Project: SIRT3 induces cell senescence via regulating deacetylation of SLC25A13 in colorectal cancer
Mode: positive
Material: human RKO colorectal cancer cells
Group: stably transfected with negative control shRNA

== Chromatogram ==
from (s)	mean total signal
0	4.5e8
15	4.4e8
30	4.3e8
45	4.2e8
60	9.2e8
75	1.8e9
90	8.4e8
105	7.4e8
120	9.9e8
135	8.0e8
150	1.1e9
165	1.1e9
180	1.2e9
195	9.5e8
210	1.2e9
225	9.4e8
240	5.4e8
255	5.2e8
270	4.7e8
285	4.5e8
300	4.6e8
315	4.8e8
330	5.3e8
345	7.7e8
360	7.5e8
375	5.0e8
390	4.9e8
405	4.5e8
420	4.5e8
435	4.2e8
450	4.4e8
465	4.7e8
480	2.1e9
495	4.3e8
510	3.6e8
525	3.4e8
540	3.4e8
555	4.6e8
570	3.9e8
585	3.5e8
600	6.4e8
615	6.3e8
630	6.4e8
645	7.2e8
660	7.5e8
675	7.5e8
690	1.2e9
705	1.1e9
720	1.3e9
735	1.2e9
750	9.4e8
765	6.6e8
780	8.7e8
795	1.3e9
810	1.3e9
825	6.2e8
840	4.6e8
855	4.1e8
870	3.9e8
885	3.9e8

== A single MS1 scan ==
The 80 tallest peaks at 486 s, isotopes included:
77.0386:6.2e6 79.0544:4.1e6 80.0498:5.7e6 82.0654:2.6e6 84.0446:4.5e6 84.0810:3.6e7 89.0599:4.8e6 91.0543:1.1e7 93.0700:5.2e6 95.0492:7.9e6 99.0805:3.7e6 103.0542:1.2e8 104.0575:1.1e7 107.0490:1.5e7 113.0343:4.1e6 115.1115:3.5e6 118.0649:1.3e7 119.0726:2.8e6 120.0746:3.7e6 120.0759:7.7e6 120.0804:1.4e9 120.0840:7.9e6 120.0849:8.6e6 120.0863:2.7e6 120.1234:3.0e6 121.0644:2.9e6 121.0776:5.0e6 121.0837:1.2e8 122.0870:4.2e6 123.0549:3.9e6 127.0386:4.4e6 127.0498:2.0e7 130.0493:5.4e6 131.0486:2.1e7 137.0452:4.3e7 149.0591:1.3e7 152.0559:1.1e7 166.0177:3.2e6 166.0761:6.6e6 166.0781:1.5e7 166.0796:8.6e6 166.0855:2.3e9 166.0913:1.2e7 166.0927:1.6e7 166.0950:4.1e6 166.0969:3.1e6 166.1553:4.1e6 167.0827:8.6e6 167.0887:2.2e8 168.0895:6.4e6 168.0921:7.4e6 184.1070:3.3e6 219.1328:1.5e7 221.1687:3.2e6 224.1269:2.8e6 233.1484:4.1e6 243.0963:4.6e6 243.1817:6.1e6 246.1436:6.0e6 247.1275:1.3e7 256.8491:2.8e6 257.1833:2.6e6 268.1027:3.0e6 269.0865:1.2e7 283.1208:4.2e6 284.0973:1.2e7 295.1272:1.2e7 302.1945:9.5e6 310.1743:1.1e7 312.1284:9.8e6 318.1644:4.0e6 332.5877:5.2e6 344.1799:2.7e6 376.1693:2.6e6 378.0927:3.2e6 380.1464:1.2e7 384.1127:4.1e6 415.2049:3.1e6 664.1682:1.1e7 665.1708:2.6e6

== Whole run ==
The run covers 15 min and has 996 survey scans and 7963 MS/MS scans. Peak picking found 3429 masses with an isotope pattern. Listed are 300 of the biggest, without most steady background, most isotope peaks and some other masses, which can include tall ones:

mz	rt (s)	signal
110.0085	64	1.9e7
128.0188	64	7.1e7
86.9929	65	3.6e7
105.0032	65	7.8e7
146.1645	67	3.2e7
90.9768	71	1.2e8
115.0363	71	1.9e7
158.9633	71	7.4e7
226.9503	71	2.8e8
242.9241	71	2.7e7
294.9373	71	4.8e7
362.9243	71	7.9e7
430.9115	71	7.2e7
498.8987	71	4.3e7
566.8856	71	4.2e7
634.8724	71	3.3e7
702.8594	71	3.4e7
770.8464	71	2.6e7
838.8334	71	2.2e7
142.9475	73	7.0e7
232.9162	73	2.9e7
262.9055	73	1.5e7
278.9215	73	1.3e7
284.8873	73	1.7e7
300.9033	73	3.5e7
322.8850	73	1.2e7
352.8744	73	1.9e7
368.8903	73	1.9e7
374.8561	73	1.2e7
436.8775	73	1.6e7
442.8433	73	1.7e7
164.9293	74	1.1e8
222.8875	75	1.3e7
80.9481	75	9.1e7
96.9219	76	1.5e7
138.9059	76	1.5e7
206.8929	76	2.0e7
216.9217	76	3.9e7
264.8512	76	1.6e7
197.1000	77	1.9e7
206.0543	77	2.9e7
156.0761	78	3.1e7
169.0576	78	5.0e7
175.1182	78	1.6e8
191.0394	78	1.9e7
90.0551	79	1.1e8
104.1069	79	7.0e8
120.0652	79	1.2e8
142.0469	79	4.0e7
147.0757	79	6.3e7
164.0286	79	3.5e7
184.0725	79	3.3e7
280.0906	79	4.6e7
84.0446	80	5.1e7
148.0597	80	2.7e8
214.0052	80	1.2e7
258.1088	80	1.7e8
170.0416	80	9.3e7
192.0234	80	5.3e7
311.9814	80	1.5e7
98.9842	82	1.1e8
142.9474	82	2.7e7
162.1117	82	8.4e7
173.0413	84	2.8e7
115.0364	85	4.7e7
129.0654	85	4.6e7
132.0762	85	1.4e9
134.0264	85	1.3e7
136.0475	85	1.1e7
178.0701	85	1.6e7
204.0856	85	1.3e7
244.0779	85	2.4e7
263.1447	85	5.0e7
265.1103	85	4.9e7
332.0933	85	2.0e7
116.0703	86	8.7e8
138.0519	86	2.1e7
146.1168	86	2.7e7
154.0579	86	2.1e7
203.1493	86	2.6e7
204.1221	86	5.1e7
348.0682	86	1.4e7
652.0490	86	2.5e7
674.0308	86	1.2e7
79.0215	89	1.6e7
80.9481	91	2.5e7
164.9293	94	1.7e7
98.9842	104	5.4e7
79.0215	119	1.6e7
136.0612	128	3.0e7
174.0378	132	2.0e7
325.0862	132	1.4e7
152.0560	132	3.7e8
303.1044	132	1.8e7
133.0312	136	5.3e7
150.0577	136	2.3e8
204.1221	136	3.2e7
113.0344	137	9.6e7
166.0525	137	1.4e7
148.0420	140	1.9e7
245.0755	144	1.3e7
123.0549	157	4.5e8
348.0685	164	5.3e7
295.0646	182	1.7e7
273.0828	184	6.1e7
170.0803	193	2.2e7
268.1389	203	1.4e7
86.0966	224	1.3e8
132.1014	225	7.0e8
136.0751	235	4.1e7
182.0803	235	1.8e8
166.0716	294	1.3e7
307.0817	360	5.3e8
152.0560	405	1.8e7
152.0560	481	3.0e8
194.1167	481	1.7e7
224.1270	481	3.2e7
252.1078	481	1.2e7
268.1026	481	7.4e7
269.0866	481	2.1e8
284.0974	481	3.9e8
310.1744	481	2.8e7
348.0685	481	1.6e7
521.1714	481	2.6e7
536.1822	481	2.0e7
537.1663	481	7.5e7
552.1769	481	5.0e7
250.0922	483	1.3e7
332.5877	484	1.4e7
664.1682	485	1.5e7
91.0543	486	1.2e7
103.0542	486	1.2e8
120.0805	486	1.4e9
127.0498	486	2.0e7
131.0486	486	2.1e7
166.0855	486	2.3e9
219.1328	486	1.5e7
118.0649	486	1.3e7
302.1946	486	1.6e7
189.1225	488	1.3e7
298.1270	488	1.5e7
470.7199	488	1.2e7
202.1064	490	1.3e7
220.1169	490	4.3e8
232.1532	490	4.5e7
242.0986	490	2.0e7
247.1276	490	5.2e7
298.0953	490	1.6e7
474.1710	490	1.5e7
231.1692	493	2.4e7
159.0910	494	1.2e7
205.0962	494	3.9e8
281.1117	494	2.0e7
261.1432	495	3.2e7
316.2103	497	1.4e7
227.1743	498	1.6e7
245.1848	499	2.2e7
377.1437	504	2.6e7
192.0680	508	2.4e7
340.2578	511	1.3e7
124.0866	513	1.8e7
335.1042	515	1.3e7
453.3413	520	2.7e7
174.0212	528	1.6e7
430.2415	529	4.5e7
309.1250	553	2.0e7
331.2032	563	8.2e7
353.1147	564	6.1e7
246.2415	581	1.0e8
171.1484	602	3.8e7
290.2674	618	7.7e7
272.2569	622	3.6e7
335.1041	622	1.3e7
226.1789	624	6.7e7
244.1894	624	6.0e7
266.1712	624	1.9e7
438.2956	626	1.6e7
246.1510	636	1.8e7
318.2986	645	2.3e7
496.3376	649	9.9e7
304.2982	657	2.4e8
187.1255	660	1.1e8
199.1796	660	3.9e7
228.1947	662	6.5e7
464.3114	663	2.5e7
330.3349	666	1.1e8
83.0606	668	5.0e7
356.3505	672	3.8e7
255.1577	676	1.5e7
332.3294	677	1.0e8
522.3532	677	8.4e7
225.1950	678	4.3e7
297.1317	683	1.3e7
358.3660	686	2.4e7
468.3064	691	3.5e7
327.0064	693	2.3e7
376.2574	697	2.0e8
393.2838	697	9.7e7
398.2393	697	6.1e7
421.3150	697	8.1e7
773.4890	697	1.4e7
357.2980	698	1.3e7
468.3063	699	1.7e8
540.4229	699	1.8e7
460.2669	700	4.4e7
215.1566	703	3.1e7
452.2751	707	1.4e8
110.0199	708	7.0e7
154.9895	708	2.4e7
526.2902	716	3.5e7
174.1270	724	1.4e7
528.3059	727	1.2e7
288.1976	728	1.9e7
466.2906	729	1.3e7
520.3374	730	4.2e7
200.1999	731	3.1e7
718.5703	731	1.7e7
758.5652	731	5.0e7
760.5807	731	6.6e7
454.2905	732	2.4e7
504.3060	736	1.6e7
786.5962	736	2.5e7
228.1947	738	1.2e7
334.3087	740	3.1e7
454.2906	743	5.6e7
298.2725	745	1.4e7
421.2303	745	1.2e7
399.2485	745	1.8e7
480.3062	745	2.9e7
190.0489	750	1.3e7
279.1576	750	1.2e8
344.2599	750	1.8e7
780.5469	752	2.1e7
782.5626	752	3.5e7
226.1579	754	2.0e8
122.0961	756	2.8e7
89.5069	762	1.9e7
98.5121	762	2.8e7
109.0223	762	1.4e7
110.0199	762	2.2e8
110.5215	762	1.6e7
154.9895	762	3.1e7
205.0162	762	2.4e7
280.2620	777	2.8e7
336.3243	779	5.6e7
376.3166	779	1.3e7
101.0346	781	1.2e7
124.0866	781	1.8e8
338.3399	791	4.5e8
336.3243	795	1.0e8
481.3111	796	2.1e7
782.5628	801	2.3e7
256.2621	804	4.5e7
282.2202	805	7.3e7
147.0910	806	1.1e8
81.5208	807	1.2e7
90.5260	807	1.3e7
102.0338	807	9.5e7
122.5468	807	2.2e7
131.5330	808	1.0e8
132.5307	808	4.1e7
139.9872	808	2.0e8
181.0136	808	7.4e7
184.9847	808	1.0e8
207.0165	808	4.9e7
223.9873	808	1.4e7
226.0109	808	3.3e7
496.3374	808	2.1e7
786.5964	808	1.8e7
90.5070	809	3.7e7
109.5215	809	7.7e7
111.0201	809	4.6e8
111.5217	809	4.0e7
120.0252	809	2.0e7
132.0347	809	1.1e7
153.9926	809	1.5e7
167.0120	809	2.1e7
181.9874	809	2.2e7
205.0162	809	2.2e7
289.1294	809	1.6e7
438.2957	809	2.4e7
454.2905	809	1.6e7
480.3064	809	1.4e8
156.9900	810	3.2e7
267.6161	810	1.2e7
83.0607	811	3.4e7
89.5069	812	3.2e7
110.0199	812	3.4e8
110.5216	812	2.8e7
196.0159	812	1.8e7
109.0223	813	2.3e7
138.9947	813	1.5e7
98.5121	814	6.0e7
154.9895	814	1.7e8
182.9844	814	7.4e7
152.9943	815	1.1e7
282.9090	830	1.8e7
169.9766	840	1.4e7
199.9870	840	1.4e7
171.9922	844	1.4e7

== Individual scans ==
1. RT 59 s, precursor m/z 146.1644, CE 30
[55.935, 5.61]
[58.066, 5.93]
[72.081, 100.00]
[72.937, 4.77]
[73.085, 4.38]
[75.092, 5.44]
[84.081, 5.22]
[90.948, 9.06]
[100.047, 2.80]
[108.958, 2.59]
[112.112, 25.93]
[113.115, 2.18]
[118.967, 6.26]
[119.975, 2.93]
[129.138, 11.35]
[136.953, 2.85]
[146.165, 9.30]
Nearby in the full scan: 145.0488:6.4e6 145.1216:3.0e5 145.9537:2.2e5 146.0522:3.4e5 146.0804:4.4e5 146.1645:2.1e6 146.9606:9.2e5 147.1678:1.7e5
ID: [M+H]+, C7H19N3, NCCCCNCCCN, spermidine [level 2].
Peaks:
- 146.165 precursor
- 129.138 C7H17N2+ loss of NH3
- 75.092 C3H11N2+ loss of C4H9N
- 72.081 C4H10N+ (piece *CCCCN)
- 58.066 C3H8N+ loss of C4H12N2

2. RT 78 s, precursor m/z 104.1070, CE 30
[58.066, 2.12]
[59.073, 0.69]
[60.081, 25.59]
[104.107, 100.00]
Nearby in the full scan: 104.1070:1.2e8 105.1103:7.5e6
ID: [M]+ of C5H14NO; best candidate, uncertain: Choline, C[N+](C)(C)CCO. Confidence 0.69.
Ranked candidates for C5H14NO [M]+:
- Choline, C[N+](C)(C)CCO: 69%
- none of these: 31%
Peaks:
- 104.107 precursor
- 60.081 C3H10N+ loss of C2H4O
- 58.066 C3H8N+ loss of C2H6O

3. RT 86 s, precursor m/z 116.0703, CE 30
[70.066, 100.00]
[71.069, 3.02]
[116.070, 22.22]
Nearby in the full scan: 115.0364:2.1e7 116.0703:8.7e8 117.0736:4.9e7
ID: Likely Proline, O=C(O)C1CCCN1 or a close isomer (C5H9NO2, [M+H]+). Confidence 0.85. Likely class: Carboxylic acids and derivatives.
Ranked candidates for C5H9NO2 [M+H]+:
- Proline, O=C(O)C1CCCN1: 46%
- none of these: 54%
Peaks:
- 116.070 precursor
- 70.066 C4H8N+ loss of CH2O2

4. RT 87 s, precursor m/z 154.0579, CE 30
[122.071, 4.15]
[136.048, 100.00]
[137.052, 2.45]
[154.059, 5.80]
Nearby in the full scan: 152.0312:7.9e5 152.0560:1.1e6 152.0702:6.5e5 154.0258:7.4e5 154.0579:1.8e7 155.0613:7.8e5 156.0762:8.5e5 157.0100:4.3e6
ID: Likely Creatine, CN(CC(=O)O)C(=N)N (C4H9N3O2, [M+Na]+). Confidence 0.78. Likely class: Carboxylic acids and derivatives.
Ranked candidates for C4H9N3O2 [M+Na]+:
- Creatine, CN(CC(=O)O)C(=N)N: 78%
- 2-carbamimidamidopropanoic acid, CC(NC(=N)N)C(=O)O: 5%
- none of these: 17%
Peaks:
- 154.059 precursor
- 136.048 C4H7N3NaO+ loss of H2O

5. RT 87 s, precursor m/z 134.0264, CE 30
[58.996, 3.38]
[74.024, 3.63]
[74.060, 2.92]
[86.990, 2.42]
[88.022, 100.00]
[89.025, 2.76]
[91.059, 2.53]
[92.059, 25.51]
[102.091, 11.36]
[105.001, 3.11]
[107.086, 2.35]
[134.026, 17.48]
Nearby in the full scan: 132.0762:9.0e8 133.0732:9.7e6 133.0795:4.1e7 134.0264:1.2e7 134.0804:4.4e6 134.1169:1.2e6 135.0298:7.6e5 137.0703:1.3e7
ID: Likely Thiazolidine-4-carboxylic acid, O=C(O)C1CSCN1 (C4H7NO2S, [M+H]+). Confidence 0.81.
Ranked candidates for C4H7NO2S [M+H]+:
- Thiazolidine-4-carboxylic acid, O=C(O)C1CSCN1: 81%
- none of these: 19%
Peaks:
- 134.026 precursor
- 88.022 C3H6NS+ loss of CH2O2

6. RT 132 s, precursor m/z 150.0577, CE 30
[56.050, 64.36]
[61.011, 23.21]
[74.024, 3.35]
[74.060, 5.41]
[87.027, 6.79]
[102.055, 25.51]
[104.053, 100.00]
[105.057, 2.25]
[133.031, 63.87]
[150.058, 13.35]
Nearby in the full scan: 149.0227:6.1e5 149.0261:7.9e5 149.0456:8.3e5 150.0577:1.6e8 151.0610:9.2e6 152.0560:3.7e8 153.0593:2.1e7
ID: Level 2: Methionine | C5H11NO2S | [M+H]+ | C(N)(CCSC)C(=O)O.
Peaks:
- 150.058 precursor
- 133.031 C5H9O2S+ loss of NH3
- 104.053 C4H10NS+ loss of CH2O2
- 102.055 C4H8NO2+ loss of CH4S
- 87.027 C4H7S+ loss of CH5NO2
- 74.060 C3H8NO+ loss of C2H4OS
- 74.024 C2H4NO2+ loss of C3H8S
- 61.011 C2H5S+ loss of C3H7NO2
- 56.050 C3H6N+ loss of C2H6O2S

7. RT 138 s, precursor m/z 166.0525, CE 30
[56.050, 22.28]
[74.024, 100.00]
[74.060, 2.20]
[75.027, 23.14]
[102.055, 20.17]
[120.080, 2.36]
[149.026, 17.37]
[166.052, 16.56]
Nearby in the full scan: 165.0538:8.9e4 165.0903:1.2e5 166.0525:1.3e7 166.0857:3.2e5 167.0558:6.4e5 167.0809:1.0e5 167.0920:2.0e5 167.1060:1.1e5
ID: [M+H]+, C5H11NO3S, CS(=O)CCC(N)C(=O)O, Methionine sulfoxide [level 2] Isomers are not excluded. Compound class: Organic acids and derivatives > Carboxylic acids and derivatives.
Peaks:
- 166.052 precursor
- 149.026 C5H9O3S+ loss of NH3
- 102.055 C4H8NO2+ (piece *CCC(N)C(=O)O)
- 74.060 C3H8NO+ loss of C2H4O2S
- 74.024 C2H4NO2+ loss of C3H8OS
- 56.050 C3H6N+

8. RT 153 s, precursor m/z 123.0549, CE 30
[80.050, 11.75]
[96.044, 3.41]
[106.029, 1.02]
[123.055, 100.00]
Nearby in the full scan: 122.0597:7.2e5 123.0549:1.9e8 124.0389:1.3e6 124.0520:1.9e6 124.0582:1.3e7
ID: C6H6N2O, seen as [M+H]+; assigned to Nicotinamide, NC(=O)c1cccnc1. Confidence 0.91. Likely class: Pyridines and derivatives.
Ranked candidates for C6H6N2O [M+H]+:
- Nicotinamide, NC(=O)c1cccnc1: 91%
- none of these: 9%
Peaks:
- 123.055 precursor
- 106.029 C6H4NO+ loss of NH3
- 96.044 C5H6NO+ loss of HCN
- 80.050 C5H6N+ loss of HNCO

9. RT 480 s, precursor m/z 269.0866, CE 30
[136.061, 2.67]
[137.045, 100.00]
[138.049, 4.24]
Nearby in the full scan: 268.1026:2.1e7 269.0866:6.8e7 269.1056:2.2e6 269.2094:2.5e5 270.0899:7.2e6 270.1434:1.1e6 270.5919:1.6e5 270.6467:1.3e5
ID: C10H12N4O5, seen as [M+H]+; assigned to Inosine, O=c1nc[nH]c2c1ncn2C1OC(CO)C(O)C1O. Confidence 0.91.
Ranked candidates for C10H12N4O5 [M+H]+:
- Inosine, O=c1nc[nH]c2c1ncn2C1OC(CO)C(O)C1O: 91%
- none of these: 9%
Peaks:
- 137.045 C5H5N4O+ (piece *n1cnc2c(=O)nc[nH]c21)

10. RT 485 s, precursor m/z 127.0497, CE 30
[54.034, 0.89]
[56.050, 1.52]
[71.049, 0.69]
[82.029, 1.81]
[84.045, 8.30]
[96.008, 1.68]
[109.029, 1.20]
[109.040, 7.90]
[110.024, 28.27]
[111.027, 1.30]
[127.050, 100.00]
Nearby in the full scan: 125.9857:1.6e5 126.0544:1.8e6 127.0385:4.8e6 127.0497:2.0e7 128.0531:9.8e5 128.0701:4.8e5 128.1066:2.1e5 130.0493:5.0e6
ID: Neutral formula C5H6N2O2 ([M+H]+); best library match Thymine, SMILES Cc1cnc(O)nc1O.
Peaks:
- 127.050 precursor
- 110.024 C5H4NO2+ loss of NH3
- 109.040 C5H5N2O+ loss of H2O
- 84.045 C4H6NO+ loss of HNCO
- 82.029 C4H4NO+ loss of CH3NO
- 56.050 C3H6N+ loss of C2HNO2
- 54.034 C3H4N+ loss of C2H3NO2

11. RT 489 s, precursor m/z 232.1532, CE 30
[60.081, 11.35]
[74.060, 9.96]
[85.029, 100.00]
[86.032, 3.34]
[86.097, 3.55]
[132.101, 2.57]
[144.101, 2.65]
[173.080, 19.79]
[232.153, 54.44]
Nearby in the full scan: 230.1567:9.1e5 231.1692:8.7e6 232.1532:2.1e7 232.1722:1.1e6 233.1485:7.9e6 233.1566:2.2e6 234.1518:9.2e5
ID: CAR 4:0, C11H21NO4, [M+H]+ (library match). Belongs to acylcarnitine.
Peaks:
- 232.153 precursor
- 173.080 C8H13O4+ loss of C3H9N
- 144.101 C7H14NO2+ loss of C4H8O2
- 85.029 C4H5O2+
- 60.081 C3H10N+

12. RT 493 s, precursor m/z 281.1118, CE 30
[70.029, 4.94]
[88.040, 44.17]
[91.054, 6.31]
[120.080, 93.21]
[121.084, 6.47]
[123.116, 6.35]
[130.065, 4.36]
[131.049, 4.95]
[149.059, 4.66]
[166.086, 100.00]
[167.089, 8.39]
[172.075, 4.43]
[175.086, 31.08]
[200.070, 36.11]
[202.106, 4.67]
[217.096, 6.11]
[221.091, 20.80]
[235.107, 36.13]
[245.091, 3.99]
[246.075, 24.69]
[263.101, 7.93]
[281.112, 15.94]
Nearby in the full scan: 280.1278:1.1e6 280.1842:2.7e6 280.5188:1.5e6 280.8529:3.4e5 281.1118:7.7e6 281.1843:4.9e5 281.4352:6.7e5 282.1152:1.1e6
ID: Asp-Phe, C13H16N2O5, [M+H]+, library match (level 2). SMILES NC(CC(=O)O)C(=O)NC(Cc1ccccc1)C(=O)O. Class: Organic acids and derivatives / Carboxylic acids and derivatives.
Peaks:
- 281.112 precursor
- 235.107 C12H15N2O3+ loss of CH2O2
- 221.091 C11H13N2O3+ (piece *C(N)C(=O)NC(Cc1ccccc1)C(=O)O)
- 217.096 C12H13N2O2+ loss of CH2O2 + H2O
- 200.070 C12H10NO2+
- 175.086 C10H11N2O+
- 172.075 C11H10NO+
- 166.086 C9H12NO2+ (piece *NC(Cc1ccccc1)C(=O)O)
- 149.059 C9H9O2+ (piece *C(Cc1ccccc1)C(=O)O)
- 131.049 C9H7O+
- 130.065 C9H8N+
- 120.080 C8H10N+ phenylalanine immonium
- 91.054 C7H7+ benzyl/tropylium
- 88.040 C3H6NO2+
- 70.029 C3H4NO+

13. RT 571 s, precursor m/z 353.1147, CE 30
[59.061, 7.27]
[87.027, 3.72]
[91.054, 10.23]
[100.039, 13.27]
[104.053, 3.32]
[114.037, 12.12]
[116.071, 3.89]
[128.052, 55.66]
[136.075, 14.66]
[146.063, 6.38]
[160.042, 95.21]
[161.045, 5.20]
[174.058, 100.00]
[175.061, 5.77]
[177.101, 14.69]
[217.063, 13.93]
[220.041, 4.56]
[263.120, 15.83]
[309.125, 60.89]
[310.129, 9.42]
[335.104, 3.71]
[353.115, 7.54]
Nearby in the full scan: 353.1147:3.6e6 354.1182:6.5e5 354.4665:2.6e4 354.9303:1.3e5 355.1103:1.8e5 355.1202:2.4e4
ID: [M+H]+ of C16H20N2O5S; best candidate, uncertain: Benzylpenicilloic acid, CC1(C)SC(C(NC(=O)Cc2ccccc2)C(=O)O)NC1C(=O)O. Confidence 0.70. Likely class: Carboxylic acids and derivatives.
Ranked candidates for C16H20N2O5S [M+H]+:
- Benzylpenicilloic acid, CC1(C)SC(C(NC(=O)Cc2ccccc2)C(=O)O)NC1C(=O)O: 70%
- CC1(C)C(C(=O)O)N2C(=O)C(NC(=O)Cc3ccccc3)C2[SH]1O: 7%
- none of these: 23%
Peaks:
- 353.115 precursor
- 263.120 C14H19N2OS+ loss of C2H2O4
- 217.063 C8H13N2O3S+
- 177.101 C10H13N2O+
- 174.058 C7H12NO2S+
- 160.042 C6H10NO2S+
- 146.063 C6H12NOS+
- 136.075 C8H10NO+
- 128.052 C6H10NS+
- 114.037 C5H8NS+
- 100.039 C4H6NO2+
- 91.054 C7H7+
- 59.061 C2H7N2+

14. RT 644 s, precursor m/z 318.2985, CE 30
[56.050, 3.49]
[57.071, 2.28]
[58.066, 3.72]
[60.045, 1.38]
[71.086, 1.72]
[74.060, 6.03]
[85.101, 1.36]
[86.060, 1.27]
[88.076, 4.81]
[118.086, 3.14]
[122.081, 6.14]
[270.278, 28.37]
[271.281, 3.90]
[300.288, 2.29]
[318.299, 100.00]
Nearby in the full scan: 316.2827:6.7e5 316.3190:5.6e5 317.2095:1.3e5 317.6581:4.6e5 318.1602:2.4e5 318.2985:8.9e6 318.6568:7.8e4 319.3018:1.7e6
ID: Tentatively N,N-bis(2-hydroxyethyl)tetradecan-1-amine oxide, CCCCCCCCCCCCCC[N+]([O-])(CCO)CCO or a related isomer (C18H39NO3, [M+H]+). Confidence 0.69.
Peaks:
- 318.299 precursor
- 270.278 C17H36NO+ loss of CH4O2
- 122.081 C4H12NO3+
- 118.086 C5H12NO2+
- 88.076 C4H10NO+
- 86.060 C4H8NO+
- 85.101 C6H13+
- 74.060 C3H8NO+
- 71.086 C5H11+
- 60.045 C2H6NO+
- 58.066 C3H8N+
- 57.071 C4H9+
- 56.050 C3H6N+

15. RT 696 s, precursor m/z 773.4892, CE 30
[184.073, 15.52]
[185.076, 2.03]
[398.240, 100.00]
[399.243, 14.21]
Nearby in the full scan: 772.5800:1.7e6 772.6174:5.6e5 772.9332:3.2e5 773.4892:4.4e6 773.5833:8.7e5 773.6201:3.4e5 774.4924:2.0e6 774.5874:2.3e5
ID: [2M+Na]+ of C21H33N3O3; best candidate, uncertain: CC(C)(C)C(=O)Nc1cc(NC(=O)C(C)(C)C)cc(NC(=O)C(C)(C)C)c1. Confidence 0.61. Likely class: Benzene and substituted derivatives. Another ion of the same compound would help confirm this.
Peaks:
- 398.240 C18H32N5O5+

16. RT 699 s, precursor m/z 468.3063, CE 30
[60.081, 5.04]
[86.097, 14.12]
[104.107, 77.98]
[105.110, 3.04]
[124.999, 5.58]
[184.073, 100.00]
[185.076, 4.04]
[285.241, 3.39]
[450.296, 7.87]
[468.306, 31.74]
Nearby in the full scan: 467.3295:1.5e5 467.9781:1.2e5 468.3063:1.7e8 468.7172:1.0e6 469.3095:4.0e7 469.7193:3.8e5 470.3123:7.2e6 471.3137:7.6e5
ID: [M+H]+ of LPC 14:0, C22H46NO7P (rule-based lipid annotation).
Peaks:
- 468.306 precursor
- 184.073 C5H15NO4P+
- 124.999 C2H6O4P+
- 104.107 C5H14NO+
- 86.097 C5H12N+
- 60.081 C3H10N+

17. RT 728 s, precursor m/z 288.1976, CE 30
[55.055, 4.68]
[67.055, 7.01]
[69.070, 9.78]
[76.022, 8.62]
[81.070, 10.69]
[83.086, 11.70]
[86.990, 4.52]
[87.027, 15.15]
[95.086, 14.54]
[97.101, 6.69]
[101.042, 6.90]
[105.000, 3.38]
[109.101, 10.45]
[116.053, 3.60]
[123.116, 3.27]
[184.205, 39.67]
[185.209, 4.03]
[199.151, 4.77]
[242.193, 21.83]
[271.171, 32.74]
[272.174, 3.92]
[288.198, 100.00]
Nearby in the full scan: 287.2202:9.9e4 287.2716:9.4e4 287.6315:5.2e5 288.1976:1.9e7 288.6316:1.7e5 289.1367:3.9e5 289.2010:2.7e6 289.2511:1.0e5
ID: Tentatively 2-undecyl-1,3-thiazolidine-4-carboxylic Acid, CCCCCCCCCCCC1NC(C(=O)O)CS1 or a related isomer (C15H29NO2S, [M+H]+). Confidence 0.58. Likely class: Carboxylic acids and derivatives.
Peaks:
- 288.198 precursor
- 271.171 C15H27O2S+ loss of NH3
- 242.193 C14H28NS+ loss of CH2O2
- 199.151 C12H23S+ loss of C3H7NO2
- 184.205 C12H26N+
- 123.116 C9H15+
- 116.053 C5H10NS+
- 109.101 C8H13+
- 105.000 C3H5O2S+
- 101.042 C5H9S+
- 97.101 C7H13+
- 95.086 C7H11+
- 87.027 C4H7S+
- 86.990 C3H3OS+
- 83.086 C6H11+
- 81.070 C6H9+
- 76.022 C2H6NS+
- 69.070 C5H9+
- 67.055 C5H7+
- 55.055 C4H7+

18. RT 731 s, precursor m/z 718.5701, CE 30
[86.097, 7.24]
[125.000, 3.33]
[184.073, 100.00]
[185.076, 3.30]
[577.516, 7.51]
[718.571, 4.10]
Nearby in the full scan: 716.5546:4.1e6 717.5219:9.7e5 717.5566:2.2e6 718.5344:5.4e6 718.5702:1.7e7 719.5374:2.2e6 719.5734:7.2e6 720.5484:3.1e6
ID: Level 3: PC O-32:1 | C40H80NO7P | [M+H]+.
Peaks:
- 718.571 precursor
- 184.073 C5H15NO4P+
- 86.097 C5H12N+

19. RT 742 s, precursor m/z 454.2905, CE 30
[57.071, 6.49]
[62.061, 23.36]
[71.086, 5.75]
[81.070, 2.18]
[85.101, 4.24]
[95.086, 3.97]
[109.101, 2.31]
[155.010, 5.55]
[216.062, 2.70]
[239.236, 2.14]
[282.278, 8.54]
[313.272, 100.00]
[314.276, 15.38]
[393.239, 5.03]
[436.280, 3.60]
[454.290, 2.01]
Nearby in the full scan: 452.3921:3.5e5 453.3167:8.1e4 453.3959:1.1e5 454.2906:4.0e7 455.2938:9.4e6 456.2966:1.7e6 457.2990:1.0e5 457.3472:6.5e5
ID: Fragments are those of a lysophosphatidylethanolamine. Mass fits LPE 16:0, C21H44NO7P, as [M+H]+. The spectrum gives chain length, not branching or attachment site.
Peaks:
- 454.290 precursor
- 393.239 C19H38O6P+ loss of C2H7NO
- 155.010 C3H8O5P+
- 85.101 C6H13+
- 71.086 C5H11+
- 62.061 C2H8NO+
- 57.071 C4H9+

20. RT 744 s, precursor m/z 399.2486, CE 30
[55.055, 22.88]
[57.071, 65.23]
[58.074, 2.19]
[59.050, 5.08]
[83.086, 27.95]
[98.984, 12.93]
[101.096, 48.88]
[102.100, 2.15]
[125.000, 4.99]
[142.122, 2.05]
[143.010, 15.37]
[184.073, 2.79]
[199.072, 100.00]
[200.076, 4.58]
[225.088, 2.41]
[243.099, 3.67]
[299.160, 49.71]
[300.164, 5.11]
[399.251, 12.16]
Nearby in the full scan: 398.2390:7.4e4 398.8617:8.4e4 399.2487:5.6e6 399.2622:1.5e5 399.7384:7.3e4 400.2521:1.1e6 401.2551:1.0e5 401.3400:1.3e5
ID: C18H39O7P, seen as [M+H]+; assigned to Tri(butoxyethyl)phosphate, CCCCOCCOP(=O)(OCCOCCCC)OCCOCCCC. Confidence 0.97.
Ranked candidates for C18H39O7P [M+H]+:
- Tri(butoxyethyl)phosphate, CCCCOCCOP(=O)(OCCOCCCC)OCCOCCCC: 97%
- none of these: 3%
Peaks:
- 399.251 precursor
- 299.160 C12H28O6P+ (piece *OP(=O)(OCCOCCCC)OCCOCCCC)
- 199.072 C6H16O5P+
- 143.010 C2H8O5P+
- 125.000 C2H6O4P+
- 101.096 C6H13O+ (piece *CCOCCCC)
- 98.984 H4O4P+
- 83.086 C6H11+
- 59.050 C3H7O+
- 57.071 C4H9+ (piece *CCCC)
- 55.055 C4H7+

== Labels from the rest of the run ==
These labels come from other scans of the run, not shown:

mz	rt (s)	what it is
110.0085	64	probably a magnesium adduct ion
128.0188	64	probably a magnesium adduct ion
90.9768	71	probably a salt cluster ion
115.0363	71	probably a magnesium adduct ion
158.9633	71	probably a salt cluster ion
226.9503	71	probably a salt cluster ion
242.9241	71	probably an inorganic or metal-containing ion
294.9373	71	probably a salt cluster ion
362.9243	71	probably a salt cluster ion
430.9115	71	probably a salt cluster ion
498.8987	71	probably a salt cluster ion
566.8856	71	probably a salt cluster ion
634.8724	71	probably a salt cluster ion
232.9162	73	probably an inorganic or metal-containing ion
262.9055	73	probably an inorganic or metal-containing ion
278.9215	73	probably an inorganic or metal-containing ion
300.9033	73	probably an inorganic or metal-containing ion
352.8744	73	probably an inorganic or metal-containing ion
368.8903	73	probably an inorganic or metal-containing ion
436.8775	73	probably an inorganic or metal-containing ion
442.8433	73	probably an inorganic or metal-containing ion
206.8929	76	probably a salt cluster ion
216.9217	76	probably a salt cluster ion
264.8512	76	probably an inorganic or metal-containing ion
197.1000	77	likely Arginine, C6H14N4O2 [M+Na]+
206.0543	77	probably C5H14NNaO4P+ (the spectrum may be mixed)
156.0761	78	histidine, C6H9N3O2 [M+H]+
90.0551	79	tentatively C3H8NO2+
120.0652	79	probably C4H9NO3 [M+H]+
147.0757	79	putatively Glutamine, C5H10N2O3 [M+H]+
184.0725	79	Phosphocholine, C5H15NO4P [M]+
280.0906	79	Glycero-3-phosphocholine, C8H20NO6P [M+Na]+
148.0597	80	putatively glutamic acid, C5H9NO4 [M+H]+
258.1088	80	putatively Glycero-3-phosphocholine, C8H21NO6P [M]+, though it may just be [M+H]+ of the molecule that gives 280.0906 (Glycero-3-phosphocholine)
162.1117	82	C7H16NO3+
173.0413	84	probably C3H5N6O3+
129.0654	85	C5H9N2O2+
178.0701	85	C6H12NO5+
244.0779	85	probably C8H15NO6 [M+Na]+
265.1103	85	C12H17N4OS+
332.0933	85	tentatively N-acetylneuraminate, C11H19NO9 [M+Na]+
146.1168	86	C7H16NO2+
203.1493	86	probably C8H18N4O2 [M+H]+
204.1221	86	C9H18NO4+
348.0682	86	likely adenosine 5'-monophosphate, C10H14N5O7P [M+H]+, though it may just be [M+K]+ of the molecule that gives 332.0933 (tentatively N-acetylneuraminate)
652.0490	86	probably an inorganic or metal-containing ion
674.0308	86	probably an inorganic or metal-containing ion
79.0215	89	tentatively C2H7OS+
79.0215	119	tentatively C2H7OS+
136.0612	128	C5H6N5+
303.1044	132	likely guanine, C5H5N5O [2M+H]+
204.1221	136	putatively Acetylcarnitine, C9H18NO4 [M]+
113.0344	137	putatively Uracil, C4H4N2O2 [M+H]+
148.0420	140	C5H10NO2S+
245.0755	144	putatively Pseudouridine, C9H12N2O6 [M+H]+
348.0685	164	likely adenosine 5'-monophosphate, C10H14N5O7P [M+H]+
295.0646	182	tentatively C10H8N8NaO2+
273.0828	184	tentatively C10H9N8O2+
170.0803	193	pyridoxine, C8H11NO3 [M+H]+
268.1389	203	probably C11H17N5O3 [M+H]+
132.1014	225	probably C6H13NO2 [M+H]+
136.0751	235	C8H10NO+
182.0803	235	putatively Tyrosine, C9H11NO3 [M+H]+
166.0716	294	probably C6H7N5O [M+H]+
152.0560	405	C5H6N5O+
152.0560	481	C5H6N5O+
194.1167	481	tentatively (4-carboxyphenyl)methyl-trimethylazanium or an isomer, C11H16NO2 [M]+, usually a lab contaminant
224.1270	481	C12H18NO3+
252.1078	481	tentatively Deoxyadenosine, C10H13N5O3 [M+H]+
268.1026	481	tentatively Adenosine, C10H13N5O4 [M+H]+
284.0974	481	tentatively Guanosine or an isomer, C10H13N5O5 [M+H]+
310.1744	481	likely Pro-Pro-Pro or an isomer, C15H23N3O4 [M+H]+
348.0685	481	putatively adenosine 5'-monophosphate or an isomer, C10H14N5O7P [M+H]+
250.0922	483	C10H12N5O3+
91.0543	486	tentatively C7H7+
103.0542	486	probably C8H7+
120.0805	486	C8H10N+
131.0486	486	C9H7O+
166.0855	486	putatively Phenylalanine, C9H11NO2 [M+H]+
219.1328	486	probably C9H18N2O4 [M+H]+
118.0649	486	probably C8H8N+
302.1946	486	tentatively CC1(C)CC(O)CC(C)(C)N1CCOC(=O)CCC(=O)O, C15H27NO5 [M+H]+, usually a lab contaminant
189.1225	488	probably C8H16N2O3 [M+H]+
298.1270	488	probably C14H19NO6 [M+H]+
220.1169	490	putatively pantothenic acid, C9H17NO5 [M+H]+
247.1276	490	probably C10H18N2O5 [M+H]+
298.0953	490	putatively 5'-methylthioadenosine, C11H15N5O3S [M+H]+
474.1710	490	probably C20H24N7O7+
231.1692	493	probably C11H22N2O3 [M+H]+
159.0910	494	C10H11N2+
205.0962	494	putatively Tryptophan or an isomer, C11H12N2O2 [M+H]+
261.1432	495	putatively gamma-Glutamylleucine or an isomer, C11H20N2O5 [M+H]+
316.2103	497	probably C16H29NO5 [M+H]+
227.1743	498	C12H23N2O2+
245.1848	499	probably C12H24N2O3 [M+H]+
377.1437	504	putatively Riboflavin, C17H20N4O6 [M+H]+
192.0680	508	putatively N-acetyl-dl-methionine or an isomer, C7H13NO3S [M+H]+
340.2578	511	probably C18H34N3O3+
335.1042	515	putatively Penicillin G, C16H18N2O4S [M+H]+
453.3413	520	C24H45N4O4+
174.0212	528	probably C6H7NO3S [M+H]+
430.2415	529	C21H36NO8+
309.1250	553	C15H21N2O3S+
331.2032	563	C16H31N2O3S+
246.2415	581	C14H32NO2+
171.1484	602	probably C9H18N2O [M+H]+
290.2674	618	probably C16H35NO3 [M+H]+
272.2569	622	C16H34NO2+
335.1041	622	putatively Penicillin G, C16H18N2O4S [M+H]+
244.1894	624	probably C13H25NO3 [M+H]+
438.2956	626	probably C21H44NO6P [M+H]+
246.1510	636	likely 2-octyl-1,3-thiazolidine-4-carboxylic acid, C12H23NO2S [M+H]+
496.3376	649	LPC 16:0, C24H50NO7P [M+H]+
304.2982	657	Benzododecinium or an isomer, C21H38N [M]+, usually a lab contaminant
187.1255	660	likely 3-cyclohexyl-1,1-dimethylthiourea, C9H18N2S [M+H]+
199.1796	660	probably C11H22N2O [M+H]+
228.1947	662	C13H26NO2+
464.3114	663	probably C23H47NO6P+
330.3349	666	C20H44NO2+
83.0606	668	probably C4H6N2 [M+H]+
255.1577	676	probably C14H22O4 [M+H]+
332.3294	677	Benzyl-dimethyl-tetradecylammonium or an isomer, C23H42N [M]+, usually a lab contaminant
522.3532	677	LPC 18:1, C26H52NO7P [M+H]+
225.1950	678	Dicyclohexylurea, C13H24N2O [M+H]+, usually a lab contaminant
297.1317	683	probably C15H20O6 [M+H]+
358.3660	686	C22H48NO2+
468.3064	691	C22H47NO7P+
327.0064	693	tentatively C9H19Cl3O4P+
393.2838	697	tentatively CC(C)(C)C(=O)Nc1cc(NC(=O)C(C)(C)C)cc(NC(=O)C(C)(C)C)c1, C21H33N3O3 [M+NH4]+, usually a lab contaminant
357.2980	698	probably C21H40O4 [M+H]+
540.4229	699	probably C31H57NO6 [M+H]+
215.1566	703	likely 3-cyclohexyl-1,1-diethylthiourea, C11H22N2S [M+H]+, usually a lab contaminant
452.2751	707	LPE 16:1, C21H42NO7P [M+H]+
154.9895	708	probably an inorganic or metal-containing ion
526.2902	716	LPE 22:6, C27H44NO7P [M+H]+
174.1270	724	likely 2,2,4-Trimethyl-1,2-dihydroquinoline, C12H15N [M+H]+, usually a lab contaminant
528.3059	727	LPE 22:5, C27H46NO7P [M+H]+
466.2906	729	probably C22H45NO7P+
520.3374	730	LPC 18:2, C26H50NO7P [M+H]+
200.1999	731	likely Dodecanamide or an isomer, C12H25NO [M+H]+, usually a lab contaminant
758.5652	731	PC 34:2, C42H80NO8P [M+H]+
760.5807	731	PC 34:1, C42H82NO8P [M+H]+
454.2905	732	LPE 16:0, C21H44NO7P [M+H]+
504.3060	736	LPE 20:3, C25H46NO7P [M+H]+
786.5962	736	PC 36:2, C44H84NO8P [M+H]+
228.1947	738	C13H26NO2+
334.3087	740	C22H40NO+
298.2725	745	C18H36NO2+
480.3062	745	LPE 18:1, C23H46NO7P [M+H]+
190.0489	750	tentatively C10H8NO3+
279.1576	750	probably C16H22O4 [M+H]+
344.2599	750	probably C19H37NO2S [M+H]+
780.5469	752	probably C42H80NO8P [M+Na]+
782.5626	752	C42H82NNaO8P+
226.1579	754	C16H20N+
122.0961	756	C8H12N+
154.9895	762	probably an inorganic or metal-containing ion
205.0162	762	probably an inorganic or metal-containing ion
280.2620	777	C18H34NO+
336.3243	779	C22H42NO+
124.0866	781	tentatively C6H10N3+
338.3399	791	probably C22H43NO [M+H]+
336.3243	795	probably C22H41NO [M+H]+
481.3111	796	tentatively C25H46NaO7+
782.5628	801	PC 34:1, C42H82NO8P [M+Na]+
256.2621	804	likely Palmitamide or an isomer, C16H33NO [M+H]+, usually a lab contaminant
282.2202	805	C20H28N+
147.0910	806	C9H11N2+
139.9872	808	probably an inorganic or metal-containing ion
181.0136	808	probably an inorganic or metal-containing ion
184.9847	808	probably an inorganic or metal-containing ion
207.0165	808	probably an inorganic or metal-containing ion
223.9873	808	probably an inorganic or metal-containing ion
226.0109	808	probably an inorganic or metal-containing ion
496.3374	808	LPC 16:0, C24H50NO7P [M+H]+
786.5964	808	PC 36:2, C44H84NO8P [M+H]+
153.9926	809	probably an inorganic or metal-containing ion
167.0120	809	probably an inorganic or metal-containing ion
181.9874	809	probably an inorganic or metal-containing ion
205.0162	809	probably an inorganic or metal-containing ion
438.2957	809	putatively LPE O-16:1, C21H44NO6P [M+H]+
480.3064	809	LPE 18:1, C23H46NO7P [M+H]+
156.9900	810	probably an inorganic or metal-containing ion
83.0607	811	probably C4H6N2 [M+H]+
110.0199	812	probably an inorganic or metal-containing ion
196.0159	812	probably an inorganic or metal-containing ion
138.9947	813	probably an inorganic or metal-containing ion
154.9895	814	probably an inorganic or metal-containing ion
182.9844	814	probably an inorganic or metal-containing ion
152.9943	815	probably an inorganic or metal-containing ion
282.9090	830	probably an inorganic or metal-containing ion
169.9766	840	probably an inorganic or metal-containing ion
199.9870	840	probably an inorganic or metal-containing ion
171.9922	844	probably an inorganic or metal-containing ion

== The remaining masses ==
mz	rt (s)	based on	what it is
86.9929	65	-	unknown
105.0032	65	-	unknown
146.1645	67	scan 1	putatively spermidine, C7H19N3 [M+H]+
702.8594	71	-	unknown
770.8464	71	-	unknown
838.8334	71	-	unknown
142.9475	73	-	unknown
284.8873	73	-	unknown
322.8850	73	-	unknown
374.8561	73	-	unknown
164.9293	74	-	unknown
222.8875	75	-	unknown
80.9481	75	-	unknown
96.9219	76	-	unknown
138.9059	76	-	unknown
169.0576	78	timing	probably [M+Na]+ of the molecule that gives 147.0757 (putatively Glutamine)
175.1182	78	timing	probably [M+H]+ of the molecule that gives 197.1000 (likely Arginine)
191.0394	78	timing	probably [M+2Na-H]+ of the molecule that gives 147.0757 (putatively Glutamine)
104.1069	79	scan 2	tentatively Choline, C5H14NO [M]+
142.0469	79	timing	probably [M+Na]+ of the molecule that gives 120.0652 (C4H9NO3)
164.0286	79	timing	probably [M+2Na-H]+ of the molecule that gives 120.0652 (C4H9NO3)
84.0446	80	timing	probably [M+H-2H2O]+ of the molecule that gives 120.0652 (C4H9NO3)
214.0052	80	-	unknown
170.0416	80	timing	probably [M+Na]+ of the molecule that gives 148.0597 (putatively glutamic acid)
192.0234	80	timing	probably [M+2Na-H]+ of the molecule that gives 148.0597 (putatively glutamic acid)
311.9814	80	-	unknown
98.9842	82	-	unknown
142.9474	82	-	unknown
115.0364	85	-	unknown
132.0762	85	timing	probably [M+H]+ of the molecule that gives 154.0579 (likely Creatine)
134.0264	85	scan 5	likely Thiazolidine-4-carboxylic acid, C4H7NO2S [M+H]+
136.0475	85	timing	probably an in-source fragment of the molecule that gives 154.0579 (likely Creatine)
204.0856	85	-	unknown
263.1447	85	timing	probably [2M+H]+ of the molecule that gives 154.0579 (likely Creatine)
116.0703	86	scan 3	likely Proline or an isomer, C5H9NO2 [M+H]+
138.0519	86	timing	probably [M+Na]+ of the molecule that gives 116.0703 (likely Proline or an isomer)
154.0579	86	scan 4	likely Creatine, C4H9N3O2 [M+Na]+
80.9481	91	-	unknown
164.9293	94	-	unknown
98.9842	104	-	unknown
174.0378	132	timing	probably [M+Na]+ of the molecule that gives 303.1044 (likely guanine)
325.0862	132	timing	probably [2M+Na]+ of the molecule that gives 303.1044 (likely guanine)
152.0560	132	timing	probably [M+H]+ of the molecule that gives 303.1044 (likely guanine)
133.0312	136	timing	probably [M+H-NH3]+ of the molecule that gives 150.0577 (putatively Methionine)
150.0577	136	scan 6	putatively Methionine, C5H11NO2S [M+H]+
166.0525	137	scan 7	putatively Methionine sulfoxide, C5H11NO3S [M+H]+
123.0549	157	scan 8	Nicotinamide, C6H6N2O [M+H]+
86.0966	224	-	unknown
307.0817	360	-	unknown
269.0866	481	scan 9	Inosine, C10H12N4O5 [M+H]+
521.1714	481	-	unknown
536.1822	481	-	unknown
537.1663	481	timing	probably [2M+H]+ of the molecule that gives 269.0866 (Inosine)
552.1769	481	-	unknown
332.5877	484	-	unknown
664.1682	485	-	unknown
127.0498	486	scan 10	putatively Thymine, C5H6N2O2 [M+H]+
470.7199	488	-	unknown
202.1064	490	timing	probably [M+H-H2O]+ of the molecule that gives 220.1169 (putatively pantothenic acid)
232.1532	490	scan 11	putatively CAR 4:0, C11H21NO4 [M+H]+
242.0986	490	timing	probably [M+Na]+ of the molecule that gives 220.1169 (putatively pantothenic acid)
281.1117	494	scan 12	putatively Asp-Phe, C13H16N2O5 [M+H]+
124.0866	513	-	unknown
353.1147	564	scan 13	tentatively Benzylpenicilloic acid, C16H20N2O5S [M+H]+
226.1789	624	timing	probably [M+H-H2O]+ of the molecule that gives 244.1894 (C13H25NO3)
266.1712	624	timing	probably [M+Na]+ of the molecule that gives 244.1894 (C13H25NO3)
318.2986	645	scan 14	tentatively N,N-bis(2-hydroxyethyl)tetradecan-1-amine oxide or an isomer, C18H39NO3 [M+H]+, usually a lab contaminant
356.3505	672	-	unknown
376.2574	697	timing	probably [M+H]+ of the molecule that gives 393.2838 (C21H33N3O3), usually a lab contaminant
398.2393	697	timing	probably [M+Na]+ of the molecule that gives 393.2838 (C21H33N3O3), usually a lab contaminant
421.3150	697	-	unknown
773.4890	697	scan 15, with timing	probably [2M+Na]+ of the molecule that gives 393.2838 (C21H33N3O3), usually a lab contaminant
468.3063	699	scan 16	LPC 14:0, C22H46NO7P [M+H]+
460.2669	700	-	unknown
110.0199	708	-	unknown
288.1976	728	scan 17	tentatively 2-undecyl-1,3-thiazolidine-4-carboxylic Acid or an isomer, C15H29NO2S [M+H]+
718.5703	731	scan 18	PC O-32:1, C40H80NO7P [M+H]+
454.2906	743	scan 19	LPE 16:0, C21H44NO7P [M+H]+
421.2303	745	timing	probably [M+Na]+ of the molecule that gives 399.2485 (Tri(butoxyethyl)phosphate), usually a lab contaminant
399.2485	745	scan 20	Tri(butoxyethyl)phosphate, C18H39O7P [M+H]+, usually a lab contaminant
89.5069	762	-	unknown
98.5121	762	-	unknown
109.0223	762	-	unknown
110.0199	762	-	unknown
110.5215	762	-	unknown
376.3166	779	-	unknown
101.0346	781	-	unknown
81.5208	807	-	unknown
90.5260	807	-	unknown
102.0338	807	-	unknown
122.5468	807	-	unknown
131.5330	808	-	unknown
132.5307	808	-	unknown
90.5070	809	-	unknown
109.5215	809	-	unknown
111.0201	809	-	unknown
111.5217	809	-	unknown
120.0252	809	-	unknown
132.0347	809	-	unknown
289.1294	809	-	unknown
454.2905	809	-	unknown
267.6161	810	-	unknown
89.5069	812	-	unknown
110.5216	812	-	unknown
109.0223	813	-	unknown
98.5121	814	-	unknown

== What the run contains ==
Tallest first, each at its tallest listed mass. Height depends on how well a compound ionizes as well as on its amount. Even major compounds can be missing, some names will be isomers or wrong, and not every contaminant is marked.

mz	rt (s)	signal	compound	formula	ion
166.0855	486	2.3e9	putatively Phenylalanine	C9H11NO2	[M+H]+
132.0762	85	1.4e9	likely Creatine	C4H9N3O2	probably [M+H]+
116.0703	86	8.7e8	likely Proline or an isomer	C5H9NO2	[M+H]+
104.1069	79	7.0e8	tentatively Choline	C5H14NO	[M]+
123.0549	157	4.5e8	Nicotinamide	C6H6N2O	[M+H]+
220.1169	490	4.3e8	putatively pantothenic acid	C9H17NO5	[M+H]+
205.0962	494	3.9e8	putatively Tryptophan or an isomer	C11H12N2O2	[M+H]+
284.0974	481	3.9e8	tentatively Guanosine or an isomer	C10H13N5O5	[M+H]+
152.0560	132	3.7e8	likely guanine	C5H5N5O	probably [M+H]+
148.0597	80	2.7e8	putatively glutamic acid	C5H9NO4	[M+H]+
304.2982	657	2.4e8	Benzododecinium or an isomer, usually a lab contaminant	C21H38N	[M]+
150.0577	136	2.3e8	putatively Methionine	C5H11NO2S	[M+H]+
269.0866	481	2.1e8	Inosine	C10H12N4O5	[M+H]+
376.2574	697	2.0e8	tentatively CC(C)(C)C(=O)Nc1cc(NC(=O)C(C)(C)C)cc(NC(=O)C(C)(C)C)c1, usually a lab contaminant	C21H33N3O3	probably [M+H]+
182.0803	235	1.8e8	putatively Tyrosine	C9H11NO3	[M+H]+
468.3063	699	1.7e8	LPC 14:0	C22H46NO7P	[M+H]+
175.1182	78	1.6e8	likely Arginine	C6H14N4O2	probably [M+H]+
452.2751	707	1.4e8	LPE 16:1	C21H42NO7P	[M+H]+
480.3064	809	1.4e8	LPE 18:1	C23H46NO7P	[M+H]+
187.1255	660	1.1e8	likely 3-cyclohexyl-1,1-dimethylthiourea	C9H18N2S	[M+H]+
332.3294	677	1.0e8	Benzyl-dimethyl-tetradecylammonium or an isomer, usually a lab contaminant	C23H42N	[M]+
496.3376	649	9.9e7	LPC 16:0	C24H50NO7P	[M+H]+
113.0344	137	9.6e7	putatively Uracil	C4H4N2O2	[M+H]+
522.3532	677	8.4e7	LPC 18:1	C26H52NO7P	[M+H]+
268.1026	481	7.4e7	tentatively Adenosine	C10H13N5O4	[M+H]+
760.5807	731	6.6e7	PC 34:1	C42H82NO8P	[M+H]+
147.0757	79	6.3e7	putatively Glutamine	C5H10N2O3	[M+H]+
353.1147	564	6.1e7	tentatively Benzylpenicilloic acid	C16H20N2O5S	[M+H]+
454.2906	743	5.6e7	LPE 16:0	C21H44NO7P	[M+H]+
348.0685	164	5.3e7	likely adenosine 5'-monophosphate	C10H14N5O7P	[M+H]+
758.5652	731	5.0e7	PC 34:2	C42H80NO8P	[M+H]+
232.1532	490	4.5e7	putatively CAR 4:0	C11H21NO4	[M+H]+
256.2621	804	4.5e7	likely Palmitamide or an isomer, usually a lab contaminant	C16H33NO	[M+H]+
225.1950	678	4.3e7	Dicyclohexylurea, usually a lab contaminant	C13H24N2O	[M+H]+
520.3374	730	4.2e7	LPC 18:2	C26H50NO7P	[M+H]+
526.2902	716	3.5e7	LPE 22:6	C27H44NO7P	[M+H]+
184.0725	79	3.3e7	Phosphocholine	C5H15NO4P	[M]+
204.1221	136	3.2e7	putatively Acetylcarnitine	C9H18NO4	[M]+
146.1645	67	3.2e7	putatively spermidine	C7H19N3	[M+H]+
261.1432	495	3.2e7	putatively gamma-Glutamylleucine or an isomer	C11H20N2O5	[M+H]+
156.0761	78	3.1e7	histidine	C6H9N3O2	[M+H]+
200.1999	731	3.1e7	likely Dodecanamide or an isomer, usually a lab contaminant	C12H25NO	[M+H]+
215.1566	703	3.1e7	likely 3-cyclohexyl-1,1-diethylthiourea, usually a lab contaminant	C11H22N2S	[M+H]+
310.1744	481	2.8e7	likely Pro-Pro-Pro or an isomer	C15H23N3O4	[M+H]+
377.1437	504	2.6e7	putatively Riboflavin	C17H20N4O6	[M+H]+
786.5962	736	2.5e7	PC 36:2	C44H84NO8P	[M+H]+
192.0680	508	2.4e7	putatively N-acetyl-dl-methionine or an isomer	C7H13NO3S	[M+H]+
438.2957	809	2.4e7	putatively LPE O-16:1	C21H44NO6P	[M+H]+
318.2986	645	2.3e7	tentatively N,N-bis(2-hydroxyethyl)tetradecan-1-amine oxide or an isomer, usually a lab contaminant	C18H39NO3	[M+H]+
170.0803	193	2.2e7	pyridoxine	C8H11NO3	[M+H]+
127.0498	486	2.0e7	putatively Thymine	C5H6N2O2	[M+H]+
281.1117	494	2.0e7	putatively Asp-Phe	C13H16N2O5	[M+H]+
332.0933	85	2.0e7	tentatively N-acetylneuraminate	C11H19NO9	[M+Na]+
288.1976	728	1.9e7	tentatively 2-undecyl-1,3-thiazolidine-4-carboxylic Acid or an isomer	C15H29NO2S	[M+H]+
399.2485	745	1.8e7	Tri(butoxyethyl)phosphate, usually a lab contaminant	C18H39O7P	[M+H]+
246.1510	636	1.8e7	likely 2-octyl-1,3-thiazolidine-4-carboxylic acid	C12H23NO2S	[M+H]+
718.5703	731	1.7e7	PC O-32:1	C40H80NO7P	[M+H]+
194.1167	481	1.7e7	tentatively (4-carboxyphenyl)methyl-trimethylazanium or an isomer, usually a lab contaminant	C11H16NO2	[M]+
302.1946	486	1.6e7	tentatively CC1(C)CC(O)CC(C)(C)N1CCOC(=O)CCC(=O)O, usually a lab contaminant	C15H27NO5	[M+H]+
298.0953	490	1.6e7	putatively 5'-methylthioadenosine	C11H15N5O3S	[M+H]+
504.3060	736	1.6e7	LPE 20:3	C25H46NO7P	[M+H]+
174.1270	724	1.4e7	likely 2,2,4-Trimethyl-1,2-dihydroquinoline, usually a lab contaminant	C12H15N	[M+H]+
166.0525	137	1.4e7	putatively Methionine sulfoxide	C5H11NO3S	[M+H]+
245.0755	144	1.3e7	putatively Pseudouridine	C9H12N2O6	[M+H]+
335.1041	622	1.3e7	putatively Penicillin G	C16H18N2O4S	[M+H]+
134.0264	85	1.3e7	likely Thiazolidine-4-carboxylic acid	C4H7NO2S	[M+H]+
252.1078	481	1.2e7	tentatively Deoxyadenosine	C10H13N5O3	[M+H]+
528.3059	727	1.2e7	LPE 22:5	C27H46NO7P	[M+H]+